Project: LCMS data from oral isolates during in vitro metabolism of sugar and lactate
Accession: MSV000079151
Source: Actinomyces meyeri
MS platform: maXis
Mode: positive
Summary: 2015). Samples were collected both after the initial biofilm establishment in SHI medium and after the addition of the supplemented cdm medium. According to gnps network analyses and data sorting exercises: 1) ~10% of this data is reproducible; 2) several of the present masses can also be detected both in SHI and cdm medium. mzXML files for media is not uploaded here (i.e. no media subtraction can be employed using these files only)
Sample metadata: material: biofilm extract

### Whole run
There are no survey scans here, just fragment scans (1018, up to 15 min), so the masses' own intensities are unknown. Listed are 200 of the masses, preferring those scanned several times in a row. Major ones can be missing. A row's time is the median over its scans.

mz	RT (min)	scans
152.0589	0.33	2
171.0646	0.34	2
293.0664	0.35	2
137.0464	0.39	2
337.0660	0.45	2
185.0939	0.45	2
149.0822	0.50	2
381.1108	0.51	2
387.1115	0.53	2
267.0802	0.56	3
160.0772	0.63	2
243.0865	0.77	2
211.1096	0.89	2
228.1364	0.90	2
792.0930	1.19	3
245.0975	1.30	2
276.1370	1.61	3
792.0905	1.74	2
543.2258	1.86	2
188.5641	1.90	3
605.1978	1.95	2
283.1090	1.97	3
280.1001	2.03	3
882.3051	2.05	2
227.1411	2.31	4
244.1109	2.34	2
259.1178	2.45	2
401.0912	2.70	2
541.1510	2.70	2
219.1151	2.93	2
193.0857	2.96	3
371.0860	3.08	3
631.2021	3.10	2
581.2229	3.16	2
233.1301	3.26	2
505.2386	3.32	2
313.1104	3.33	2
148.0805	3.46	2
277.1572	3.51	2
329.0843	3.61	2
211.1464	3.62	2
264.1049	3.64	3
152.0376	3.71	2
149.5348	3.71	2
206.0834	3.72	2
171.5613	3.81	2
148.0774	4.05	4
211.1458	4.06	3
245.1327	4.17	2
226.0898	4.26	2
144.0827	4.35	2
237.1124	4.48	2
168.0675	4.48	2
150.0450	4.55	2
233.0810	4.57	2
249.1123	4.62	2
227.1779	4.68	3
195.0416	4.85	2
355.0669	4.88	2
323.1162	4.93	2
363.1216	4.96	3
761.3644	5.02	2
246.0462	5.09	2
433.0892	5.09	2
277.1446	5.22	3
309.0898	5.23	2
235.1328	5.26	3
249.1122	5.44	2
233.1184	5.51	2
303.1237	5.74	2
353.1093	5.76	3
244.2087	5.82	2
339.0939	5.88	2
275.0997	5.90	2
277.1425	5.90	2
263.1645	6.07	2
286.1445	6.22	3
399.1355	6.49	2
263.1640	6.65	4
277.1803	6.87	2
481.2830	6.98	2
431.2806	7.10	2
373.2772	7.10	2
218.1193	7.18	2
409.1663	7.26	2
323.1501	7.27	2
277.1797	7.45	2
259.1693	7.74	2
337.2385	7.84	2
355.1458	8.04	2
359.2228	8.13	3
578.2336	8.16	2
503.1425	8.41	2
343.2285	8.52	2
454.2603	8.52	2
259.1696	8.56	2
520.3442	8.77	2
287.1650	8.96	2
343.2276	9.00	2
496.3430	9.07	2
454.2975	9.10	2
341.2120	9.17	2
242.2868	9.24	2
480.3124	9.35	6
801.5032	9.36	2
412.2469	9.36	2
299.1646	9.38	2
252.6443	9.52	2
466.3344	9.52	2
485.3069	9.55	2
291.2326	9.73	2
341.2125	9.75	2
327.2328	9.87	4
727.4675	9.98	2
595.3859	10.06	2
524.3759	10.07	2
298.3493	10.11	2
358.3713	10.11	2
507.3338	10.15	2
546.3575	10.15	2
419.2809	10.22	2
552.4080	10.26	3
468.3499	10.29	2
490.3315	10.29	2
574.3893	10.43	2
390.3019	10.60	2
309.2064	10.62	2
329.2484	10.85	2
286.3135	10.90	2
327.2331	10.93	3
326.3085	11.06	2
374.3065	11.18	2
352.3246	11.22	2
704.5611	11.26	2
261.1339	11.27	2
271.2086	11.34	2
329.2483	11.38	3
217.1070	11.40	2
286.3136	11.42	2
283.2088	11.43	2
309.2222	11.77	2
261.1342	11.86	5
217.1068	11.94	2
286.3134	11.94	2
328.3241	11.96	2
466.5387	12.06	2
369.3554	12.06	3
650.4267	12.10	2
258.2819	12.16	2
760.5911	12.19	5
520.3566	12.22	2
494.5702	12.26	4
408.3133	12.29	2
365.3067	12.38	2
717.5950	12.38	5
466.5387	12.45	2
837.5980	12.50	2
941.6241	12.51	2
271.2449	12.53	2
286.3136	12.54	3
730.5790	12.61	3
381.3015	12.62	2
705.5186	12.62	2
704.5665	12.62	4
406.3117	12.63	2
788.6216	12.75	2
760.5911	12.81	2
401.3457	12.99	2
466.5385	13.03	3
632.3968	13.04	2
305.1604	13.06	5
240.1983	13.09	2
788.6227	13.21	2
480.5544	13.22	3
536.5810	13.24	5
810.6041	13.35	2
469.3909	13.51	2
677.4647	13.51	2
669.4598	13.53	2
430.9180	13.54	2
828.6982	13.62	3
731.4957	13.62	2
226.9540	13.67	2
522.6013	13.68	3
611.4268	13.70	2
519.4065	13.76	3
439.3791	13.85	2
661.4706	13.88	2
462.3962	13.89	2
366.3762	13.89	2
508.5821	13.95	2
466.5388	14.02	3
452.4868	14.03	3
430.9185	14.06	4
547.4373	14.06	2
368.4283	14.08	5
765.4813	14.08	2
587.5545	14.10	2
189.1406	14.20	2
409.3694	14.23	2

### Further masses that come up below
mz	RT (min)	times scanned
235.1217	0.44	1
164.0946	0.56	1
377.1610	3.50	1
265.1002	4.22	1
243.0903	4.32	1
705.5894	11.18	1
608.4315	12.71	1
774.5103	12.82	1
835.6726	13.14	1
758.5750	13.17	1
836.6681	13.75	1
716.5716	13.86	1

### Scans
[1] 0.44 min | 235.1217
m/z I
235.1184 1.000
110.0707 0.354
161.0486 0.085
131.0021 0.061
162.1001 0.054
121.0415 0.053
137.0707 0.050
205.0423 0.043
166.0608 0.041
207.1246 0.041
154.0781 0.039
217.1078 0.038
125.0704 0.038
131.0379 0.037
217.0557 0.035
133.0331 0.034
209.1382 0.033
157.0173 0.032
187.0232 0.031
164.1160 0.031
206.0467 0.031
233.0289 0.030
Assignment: Mass differences fit H2O to 217.1078, CO to 207.1246. [M+H]+ of C11H14N4O2; best candidate, uncertain: Cyclo(his-pro), O=C1C(Cc2cnc[nH]2)N=C(O)C2CCCN12. Estimated probability 0.62.
Ranked candidates for C11H14N4O2 [M+H]+:
Cyclo(his-pro), O=C1C(Cc2cnc[nH]2)N=C(O)C2CCCN12: 62%
something else: 38%

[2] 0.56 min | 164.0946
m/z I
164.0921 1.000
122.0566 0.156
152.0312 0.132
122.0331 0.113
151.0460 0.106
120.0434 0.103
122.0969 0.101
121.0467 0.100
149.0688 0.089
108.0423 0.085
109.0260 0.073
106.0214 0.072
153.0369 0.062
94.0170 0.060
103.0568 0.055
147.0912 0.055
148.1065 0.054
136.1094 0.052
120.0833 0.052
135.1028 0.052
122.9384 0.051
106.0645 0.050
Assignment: [M+H]+ of C7H9N5; best candidate, uncertain: 6-dimethylaminopurine, CN(C)c1ncnc2nc[nH]c12.

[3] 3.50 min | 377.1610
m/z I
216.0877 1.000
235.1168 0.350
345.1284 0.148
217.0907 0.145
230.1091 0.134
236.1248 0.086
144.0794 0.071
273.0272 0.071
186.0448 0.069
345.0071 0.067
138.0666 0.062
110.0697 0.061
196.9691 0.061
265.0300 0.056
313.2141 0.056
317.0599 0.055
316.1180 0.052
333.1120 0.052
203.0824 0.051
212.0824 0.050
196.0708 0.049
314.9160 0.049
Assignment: [M+H]+ of C16H20N6O5; best candidate, uncertain: COC(=O)NC(CCc1c(C)nc2n(C)c3nc[nH]c3c(=O)n12)C(=O)OC. A better scan would help confirm this. Estimated probability 0.61.
Ranked candidates for C16H20N6O5 [M+H]+:
COC(=O)NC(CCc1c(C)nc2n(C)c3nc[nH]c3c(=O)n12)C(=O)OC: 61%
something else: 39%

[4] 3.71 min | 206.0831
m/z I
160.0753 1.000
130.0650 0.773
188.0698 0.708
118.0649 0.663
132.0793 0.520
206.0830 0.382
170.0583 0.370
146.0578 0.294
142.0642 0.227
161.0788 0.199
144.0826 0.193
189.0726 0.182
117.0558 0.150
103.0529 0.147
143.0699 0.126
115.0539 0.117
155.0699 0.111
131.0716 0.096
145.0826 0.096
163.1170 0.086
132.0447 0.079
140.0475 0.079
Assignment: Losses: H2O (water) to 188.0698, CH2O2 (formic acid (or H2O + CO)) to 160.0753. Characteristic ions: 130.0650 indolylmethyl (quinolinium). C11H11NO3, [M+H]+: Indolelactic acid or an isomer (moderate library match). O=C(O)C(O)Cc1c[nH]c2ccccc12

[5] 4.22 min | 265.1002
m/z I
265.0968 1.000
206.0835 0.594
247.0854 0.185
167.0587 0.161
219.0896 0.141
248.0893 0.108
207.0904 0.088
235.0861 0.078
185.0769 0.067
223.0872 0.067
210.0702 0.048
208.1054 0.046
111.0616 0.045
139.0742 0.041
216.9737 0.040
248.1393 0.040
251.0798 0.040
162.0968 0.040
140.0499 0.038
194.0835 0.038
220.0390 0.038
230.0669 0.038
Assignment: Mass differences fit CH2O to 235.0861, C2H2O to 223.0872. [M+H]+ of C16H12N2O2; best candidate, uncertain: Perlolyrine, OCc1ccc(-c2nccc3c2[nH]c2ccccc23)o1. A better scan would help confirm this. Estimated probability 0.63.
Ranked candidates for C16H12N2O2 [M+H]+:
Perlolyrine, OCc1ccc(-c2nccc3c2[nH]c2ccccc23)o1: 63%
something else: 37%

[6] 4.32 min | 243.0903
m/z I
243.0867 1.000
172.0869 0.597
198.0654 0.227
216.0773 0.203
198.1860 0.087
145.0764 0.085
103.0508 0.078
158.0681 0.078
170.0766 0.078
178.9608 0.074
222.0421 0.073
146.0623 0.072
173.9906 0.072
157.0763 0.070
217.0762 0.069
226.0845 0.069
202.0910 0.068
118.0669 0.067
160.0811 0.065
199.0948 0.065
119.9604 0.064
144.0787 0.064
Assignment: Mass differences fit HCN to 216.0773, CH3NO to 198.0654. [M+H]+ of C12H10N4O2; best candidate, uncertain: lumichrome, Cc1cc2nc3[nH]c(=O)[nH]c(=O)c3nc2cc1C. Estimated probability 0.62. Likely class: Pteridines and derivatives.
Ranked candidates for C12H10N4O2 [M+H]+:
lumichrome, Cc1cc2nc3[nH]c(=O)[nH]c(=O)c3nc2cc1C: 62%
something else: 38%

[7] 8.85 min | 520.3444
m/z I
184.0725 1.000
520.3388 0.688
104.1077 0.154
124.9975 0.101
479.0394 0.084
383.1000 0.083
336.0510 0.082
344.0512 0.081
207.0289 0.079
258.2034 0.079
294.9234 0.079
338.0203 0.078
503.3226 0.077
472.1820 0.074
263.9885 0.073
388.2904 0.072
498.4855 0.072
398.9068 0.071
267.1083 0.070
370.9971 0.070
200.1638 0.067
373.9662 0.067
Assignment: Fragments are those of a lysophosphatidylcholine. Mass fits LPC 18:2, C26H50NO7P, as [M+H]+.

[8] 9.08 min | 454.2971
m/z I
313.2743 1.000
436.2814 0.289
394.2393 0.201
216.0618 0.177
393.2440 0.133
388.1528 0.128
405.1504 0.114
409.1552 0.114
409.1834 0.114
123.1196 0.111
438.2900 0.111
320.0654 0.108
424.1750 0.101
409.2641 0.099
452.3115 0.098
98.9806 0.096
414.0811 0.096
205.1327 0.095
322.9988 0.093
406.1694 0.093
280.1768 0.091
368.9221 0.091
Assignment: Lipid: LPE 16:0 (C21H44NO7P, [M+H]+).

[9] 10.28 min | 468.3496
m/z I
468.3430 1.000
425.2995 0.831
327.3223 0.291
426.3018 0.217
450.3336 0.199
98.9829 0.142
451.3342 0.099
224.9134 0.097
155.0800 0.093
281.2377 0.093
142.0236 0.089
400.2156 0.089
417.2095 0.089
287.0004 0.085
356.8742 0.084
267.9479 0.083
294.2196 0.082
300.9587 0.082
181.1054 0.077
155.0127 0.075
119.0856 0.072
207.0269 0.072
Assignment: Mass differences fit H2O to 450.3336. Tentatively the lipid LPE O-18:0 (C23H50NO6P, [M+H]+). A better scan would help confirm this. Estimated probability 0.68.

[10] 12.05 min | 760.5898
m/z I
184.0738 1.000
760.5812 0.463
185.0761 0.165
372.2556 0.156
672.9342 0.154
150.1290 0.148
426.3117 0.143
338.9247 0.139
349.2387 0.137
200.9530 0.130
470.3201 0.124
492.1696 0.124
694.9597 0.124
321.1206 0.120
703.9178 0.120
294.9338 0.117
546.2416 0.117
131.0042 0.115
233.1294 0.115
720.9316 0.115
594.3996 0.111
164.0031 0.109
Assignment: Level 3: PC 34:1 | C42H82NO8P | [M+H]+.

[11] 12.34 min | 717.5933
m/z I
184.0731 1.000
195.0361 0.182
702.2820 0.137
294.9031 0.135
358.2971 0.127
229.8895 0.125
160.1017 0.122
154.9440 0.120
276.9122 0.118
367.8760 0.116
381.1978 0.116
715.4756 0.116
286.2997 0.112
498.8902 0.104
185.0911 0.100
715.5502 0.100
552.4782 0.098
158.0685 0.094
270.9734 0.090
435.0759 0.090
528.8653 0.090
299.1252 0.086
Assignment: SM 35:1;O2, C40H81N2O6P, [M+H]+; sphingomyelin by its class-specific fragments.

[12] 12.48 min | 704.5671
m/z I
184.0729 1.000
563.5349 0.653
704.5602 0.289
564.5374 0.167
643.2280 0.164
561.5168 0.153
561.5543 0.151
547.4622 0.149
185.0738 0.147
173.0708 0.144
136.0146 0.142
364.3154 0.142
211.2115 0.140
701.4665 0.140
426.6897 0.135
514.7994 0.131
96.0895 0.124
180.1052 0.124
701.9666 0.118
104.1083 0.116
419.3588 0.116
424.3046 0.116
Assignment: Tentatively the lipid PC O-31:1 (C39H78NO7P, [M+H]+). A better scan would help confirm this. Estimated probability 0.69.

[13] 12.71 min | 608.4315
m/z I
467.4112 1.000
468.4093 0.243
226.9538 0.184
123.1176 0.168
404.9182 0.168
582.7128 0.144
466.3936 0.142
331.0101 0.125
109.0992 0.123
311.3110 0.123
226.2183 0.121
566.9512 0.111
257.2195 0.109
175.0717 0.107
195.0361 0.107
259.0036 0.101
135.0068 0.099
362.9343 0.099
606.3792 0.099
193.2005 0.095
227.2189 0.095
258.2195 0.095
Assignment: Fragments: 467.4112 C29H55O4+, 123.1176 C9H15+, 109.0992 C8H13+. PE 26:0, C31H62NO8P, [M+H]+; phosphatidylethanolamine by its class-specific fragments. Only the total of carbons and double bonds is known.

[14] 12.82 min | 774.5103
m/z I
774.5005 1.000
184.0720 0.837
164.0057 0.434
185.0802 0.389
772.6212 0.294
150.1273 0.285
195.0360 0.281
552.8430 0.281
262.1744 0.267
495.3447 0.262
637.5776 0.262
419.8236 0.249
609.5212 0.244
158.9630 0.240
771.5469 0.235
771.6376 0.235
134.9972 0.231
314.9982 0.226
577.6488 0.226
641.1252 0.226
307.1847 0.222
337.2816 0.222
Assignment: Level 3: PC 36:8 | C44H72NO8P | [M+H]+.

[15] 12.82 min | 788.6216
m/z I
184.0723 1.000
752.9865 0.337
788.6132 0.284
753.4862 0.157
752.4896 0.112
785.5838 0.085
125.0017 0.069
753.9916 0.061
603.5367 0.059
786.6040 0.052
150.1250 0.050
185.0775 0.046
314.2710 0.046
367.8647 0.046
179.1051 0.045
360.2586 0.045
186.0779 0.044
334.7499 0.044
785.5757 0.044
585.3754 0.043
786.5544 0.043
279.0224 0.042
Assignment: Fragment formulas: 603.5367 C39H71O4+, 314.2710 C18H36NO3+, 184.0723 C5H15NO4P+. phosphatidylcholine; PC 36:1; C44H86NO8P; [M+H]+. Only the total of carbons and double bonds is known.

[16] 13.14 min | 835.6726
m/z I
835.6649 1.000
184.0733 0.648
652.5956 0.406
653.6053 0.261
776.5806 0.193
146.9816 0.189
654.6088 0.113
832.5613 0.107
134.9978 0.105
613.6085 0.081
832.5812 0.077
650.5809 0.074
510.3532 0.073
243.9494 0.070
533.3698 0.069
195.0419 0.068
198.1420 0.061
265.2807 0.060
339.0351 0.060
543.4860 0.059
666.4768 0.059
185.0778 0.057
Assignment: Tentatively the lipid SM 44:4;O3 (C49H93N2O7P, [M+H-H2O]+). A better scan would help confirm this. Estimated probability 0.68.

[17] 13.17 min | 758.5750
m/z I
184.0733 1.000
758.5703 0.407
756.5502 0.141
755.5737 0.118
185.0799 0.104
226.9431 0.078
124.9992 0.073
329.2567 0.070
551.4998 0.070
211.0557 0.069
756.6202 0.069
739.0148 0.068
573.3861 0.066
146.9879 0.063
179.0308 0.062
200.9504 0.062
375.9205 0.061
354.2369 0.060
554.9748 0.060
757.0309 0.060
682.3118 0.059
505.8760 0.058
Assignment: phosphatidylcholine; PC 34:2; C42H80NO8P; [M+H]+. Sum composition; the individual chains are not resolved.

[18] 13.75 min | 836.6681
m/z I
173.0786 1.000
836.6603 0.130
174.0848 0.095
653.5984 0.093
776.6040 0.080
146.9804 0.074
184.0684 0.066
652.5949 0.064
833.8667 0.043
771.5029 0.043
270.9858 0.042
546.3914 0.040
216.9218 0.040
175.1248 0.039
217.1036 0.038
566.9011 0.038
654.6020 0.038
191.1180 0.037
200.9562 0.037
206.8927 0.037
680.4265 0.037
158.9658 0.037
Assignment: Tentatively the lipid HexCer 41:1;O3 (C47H91NO9, [M+Na]+). Another ion of the same compound would help confirm this. Estimated probability 0.63.

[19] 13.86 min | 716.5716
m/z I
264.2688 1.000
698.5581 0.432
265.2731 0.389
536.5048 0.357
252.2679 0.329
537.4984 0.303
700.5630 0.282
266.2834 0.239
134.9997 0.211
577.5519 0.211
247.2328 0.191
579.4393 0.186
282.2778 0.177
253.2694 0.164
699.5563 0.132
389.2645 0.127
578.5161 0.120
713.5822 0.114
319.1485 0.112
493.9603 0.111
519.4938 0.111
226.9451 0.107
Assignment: Mass differences fit H2O to 698.5581, C6H12O6 to 536.5048. Tentatively the lipid HexCer 34:1;O3 (C40H77NO9, [M+H]+). Estimated probability 0.62.

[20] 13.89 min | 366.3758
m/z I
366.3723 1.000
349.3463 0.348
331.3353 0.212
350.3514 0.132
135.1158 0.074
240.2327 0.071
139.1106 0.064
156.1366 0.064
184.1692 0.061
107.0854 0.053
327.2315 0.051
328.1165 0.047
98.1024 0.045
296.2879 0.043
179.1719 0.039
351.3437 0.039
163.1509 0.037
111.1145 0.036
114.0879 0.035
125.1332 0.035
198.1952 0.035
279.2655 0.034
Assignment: Mass differences fit NH3 to 349.3463, H2O + NH3 to 331.3353. Probably FA 24:1 amide, C24H47NO, as [M+H]+. Estimated probability 0.74.

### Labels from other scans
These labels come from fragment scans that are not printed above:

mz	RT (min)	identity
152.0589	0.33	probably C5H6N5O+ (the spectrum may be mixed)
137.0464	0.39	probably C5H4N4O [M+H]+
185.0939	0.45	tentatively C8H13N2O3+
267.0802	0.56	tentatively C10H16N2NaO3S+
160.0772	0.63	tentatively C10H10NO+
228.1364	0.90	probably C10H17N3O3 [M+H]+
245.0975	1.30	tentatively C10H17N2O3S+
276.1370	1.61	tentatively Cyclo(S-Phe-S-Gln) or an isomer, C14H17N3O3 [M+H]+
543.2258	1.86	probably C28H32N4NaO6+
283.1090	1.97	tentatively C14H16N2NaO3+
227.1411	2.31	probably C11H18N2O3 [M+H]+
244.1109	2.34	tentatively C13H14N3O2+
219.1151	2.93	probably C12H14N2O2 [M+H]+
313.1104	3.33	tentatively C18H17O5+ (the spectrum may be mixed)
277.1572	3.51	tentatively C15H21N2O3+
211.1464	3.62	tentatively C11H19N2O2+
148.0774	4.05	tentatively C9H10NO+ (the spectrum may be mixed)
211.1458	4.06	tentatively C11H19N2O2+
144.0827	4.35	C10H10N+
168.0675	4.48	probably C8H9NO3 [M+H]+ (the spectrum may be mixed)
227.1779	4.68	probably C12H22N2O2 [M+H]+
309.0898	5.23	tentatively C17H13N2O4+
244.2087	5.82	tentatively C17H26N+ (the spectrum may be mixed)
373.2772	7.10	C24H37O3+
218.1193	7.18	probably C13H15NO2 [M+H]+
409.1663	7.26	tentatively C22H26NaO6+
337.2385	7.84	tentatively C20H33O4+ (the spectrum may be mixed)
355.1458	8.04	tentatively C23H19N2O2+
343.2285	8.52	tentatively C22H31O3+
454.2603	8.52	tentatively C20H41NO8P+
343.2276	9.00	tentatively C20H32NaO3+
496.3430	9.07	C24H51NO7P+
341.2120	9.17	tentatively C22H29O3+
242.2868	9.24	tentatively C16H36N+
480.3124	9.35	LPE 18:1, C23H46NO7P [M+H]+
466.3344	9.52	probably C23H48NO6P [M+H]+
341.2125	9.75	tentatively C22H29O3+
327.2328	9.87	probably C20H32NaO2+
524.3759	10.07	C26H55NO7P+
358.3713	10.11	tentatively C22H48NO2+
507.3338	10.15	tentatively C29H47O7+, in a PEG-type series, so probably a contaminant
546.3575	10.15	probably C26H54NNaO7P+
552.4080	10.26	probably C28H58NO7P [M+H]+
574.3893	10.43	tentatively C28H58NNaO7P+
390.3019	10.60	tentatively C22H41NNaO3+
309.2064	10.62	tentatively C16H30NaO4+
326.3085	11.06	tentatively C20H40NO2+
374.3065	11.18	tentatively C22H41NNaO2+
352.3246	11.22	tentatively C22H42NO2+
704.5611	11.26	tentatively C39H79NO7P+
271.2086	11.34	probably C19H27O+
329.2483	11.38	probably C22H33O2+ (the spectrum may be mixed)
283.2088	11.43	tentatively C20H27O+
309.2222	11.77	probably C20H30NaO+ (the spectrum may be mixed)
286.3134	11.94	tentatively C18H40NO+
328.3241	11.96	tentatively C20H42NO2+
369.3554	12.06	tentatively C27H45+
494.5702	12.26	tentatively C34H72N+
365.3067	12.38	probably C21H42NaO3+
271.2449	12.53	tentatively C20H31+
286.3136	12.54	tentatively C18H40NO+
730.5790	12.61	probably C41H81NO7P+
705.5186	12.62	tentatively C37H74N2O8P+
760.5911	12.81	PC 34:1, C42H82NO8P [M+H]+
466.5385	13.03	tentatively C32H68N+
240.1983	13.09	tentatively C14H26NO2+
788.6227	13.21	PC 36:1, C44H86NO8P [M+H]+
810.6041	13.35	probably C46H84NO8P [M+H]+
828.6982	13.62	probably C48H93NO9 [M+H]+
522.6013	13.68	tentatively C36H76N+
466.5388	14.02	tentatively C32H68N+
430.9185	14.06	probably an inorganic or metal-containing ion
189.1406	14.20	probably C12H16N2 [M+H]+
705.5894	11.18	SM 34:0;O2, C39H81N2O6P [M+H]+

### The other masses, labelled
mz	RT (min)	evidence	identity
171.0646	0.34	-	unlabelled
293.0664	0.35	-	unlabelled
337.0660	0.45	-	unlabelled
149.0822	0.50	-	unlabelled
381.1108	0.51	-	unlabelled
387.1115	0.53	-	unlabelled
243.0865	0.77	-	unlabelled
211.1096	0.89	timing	probably [M+H-NH3]+ of the molecule that gives 228.1364 (C10H17N3O3)
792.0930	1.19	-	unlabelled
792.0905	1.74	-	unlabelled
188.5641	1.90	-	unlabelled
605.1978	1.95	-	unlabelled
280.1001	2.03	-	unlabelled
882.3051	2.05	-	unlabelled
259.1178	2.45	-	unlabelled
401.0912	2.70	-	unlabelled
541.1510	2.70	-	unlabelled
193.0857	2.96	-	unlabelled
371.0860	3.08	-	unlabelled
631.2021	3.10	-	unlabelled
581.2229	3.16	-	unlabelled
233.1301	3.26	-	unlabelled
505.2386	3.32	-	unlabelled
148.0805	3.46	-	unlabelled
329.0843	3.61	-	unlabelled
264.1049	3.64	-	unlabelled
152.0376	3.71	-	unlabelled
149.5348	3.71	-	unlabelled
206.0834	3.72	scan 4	tentatively Indolelactic acid or an isomer, C11H11NO3 [M+H]+
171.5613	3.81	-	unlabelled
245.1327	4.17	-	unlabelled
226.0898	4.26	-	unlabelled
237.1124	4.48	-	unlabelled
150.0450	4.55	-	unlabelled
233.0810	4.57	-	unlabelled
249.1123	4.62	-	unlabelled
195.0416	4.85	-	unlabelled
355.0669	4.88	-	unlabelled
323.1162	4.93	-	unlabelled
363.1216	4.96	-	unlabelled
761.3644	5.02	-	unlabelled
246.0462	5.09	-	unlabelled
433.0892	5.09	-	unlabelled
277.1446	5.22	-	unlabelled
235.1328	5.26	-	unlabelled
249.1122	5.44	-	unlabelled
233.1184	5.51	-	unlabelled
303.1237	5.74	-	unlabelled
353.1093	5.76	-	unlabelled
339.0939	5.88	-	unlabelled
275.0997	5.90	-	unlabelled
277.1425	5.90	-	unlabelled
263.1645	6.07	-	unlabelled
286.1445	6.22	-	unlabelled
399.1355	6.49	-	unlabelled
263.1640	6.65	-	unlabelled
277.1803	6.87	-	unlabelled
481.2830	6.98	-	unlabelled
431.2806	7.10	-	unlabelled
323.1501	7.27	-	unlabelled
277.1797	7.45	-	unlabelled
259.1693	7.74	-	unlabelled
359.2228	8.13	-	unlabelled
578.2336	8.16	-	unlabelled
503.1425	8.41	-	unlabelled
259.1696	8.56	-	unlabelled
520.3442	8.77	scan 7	LPC 18:2, C26H50NO7P [M+H]+
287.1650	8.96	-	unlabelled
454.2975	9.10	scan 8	LPE 16:0, C21H44NO7P [M+H]+
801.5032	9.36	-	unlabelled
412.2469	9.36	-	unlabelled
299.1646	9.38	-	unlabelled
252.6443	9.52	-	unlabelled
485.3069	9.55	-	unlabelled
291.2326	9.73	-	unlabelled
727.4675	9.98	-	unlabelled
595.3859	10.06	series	likely an ethoxylated polymer, one of a series with steps of C2H4O
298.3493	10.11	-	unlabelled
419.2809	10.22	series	likely an ethoxylated polymer, one of a series with steps of C2H4O
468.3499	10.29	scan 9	tentatively LPE O-18:0, C23H50NO6P [M+H]+
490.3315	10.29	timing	probably [M+Na]+ of the molecule that gives 468.3499 (tentatively LPE O-18:0)
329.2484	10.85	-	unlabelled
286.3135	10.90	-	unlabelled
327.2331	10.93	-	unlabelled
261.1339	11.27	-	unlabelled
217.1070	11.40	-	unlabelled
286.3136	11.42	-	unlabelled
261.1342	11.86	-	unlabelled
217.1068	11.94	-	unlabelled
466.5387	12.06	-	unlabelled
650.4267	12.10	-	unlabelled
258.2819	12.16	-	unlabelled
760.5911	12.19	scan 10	PC 34:1, C42H82NO8P [M+H]+
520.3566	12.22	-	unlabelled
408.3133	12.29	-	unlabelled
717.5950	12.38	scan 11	SM 35:1;O2, C40H81N2O6P [M+H]+
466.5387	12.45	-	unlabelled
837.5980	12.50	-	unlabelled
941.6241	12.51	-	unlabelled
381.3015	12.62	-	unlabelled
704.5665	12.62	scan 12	tentatively PC O-31:1, C39H78NO7P [M+H]+
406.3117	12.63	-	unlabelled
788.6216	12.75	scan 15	PC 36:1, C44H86NO8P [M+H]+
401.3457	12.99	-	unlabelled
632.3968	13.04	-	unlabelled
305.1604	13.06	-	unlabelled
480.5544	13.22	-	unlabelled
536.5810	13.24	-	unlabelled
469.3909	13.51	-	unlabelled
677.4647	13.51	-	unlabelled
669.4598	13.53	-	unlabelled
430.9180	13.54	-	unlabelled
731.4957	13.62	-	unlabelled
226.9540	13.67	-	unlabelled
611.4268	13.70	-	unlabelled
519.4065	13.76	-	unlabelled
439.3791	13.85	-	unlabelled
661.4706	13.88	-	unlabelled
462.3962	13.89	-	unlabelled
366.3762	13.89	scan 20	likely FA 24:1 amide, C24H47NO [M+H]+, usually a lab contaminant
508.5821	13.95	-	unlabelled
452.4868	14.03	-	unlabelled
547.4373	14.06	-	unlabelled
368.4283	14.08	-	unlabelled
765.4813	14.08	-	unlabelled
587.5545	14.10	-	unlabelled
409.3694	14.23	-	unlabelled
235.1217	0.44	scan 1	tentatively Cyclo(his-pro), C11H14N4O2 [M+H]+
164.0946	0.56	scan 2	tentatively 6-dimethylaminopurine, C7H9N5 [M+H]+
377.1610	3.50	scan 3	tentatively COC(=O)NC(CCc1c(C)nc2n(C)c3nc[nH]c3c(=O)n12)C(=O)OC, C16H20N6O5 [M+H]+
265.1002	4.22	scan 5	tentatively Perlolyrine, C16H12N2O2 [M+H]+
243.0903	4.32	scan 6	tentatively lumichrome, C12H10N4O2 [M+H]+
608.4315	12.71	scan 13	PE 26:0, C31H62NO8P [M+H]+
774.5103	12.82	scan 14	PC 36:8, C44H72NO8P [M+H]+
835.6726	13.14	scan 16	tentatively SM 44:4;O3, C49H93N2O7P [M+H-H2O]+
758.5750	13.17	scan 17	PC 34:2, C42H80NO8P [M+H]+
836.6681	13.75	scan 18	tentatively HexCer 41:1;O3, C47H91NO9 [M+Na]+
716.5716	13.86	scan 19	tentatively HexCer 34:1;O3, C40H77NO9 [M+H]+

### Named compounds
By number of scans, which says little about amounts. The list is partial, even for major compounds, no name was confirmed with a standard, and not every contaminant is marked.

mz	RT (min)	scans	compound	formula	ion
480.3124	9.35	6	LPE 18:1	C23H46NO7P	[M+H]+
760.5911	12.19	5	PC 34:1	C42H82NO8P	[M+H]+
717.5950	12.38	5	SM 35:1;O2	C40H81N2O6P	[M+H]+
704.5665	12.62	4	tentatively PC O-31:1	C39H78NO7P	[M+H]+
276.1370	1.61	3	tentatively Cyclo(S-Phe-S-Gln) or an isomer	C14H17N3O3	[M+H]+
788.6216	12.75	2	PC 36:1	C44H86NO8P	[M+H]+
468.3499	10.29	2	tentatively LPE O-18:0	C23H50NO6P	[M+H]+
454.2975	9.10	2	LPE 16:0	C21H44NO7P	[M+H]+
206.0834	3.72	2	tentatively Indolelactic acid or an isomer	C11H11NO3	[M+H]+
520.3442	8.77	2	LPC 18:2	C26H50NO7P	[M+H]+
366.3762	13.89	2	likely FA 24:1 amide, usually a lab contaminant	C24H47NO	[M+H]+
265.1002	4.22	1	tentatively Perlolyrine	C16H12N2O2	[M+H]+
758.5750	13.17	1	PC 34:2	C42H80NO8P	[M+H]+
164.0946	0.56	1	tentatively 6-dimethylaminopurine	C7H9N5	[M+H]+
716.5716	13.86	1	tentatively HexCer 34:1;O3	C40H77NO9	[M+H]+
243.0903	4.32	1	tentatively lumichrome	C12H10N4O2	[M+H]+
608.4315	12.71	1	PE 26:0	C31H62NO8P	[M+H]+
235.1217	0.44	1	tentatively Cyclo(his-pro)	C11H14N4O2	[M+H]+
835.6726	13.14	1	tentatively SM 44:4;O3	C49H93N2O7P	[M+H-H2O]+
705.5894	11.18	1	SM 34:0;O2	C39H81N2O6P	[M+H]+
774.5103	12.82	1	PC 36:8	C44H72NO8P	[M+H]+
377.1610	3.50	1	tentatively COC(=O)NC(CCc1c(C)nc2n(C)c3nc[nH]c3c(=O)n12)C(=O)OC	C16H20N6O5	[M+H]+
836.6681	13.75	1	tentatively HexCer 41:1;O3	C47H91NO9	[M+Na]+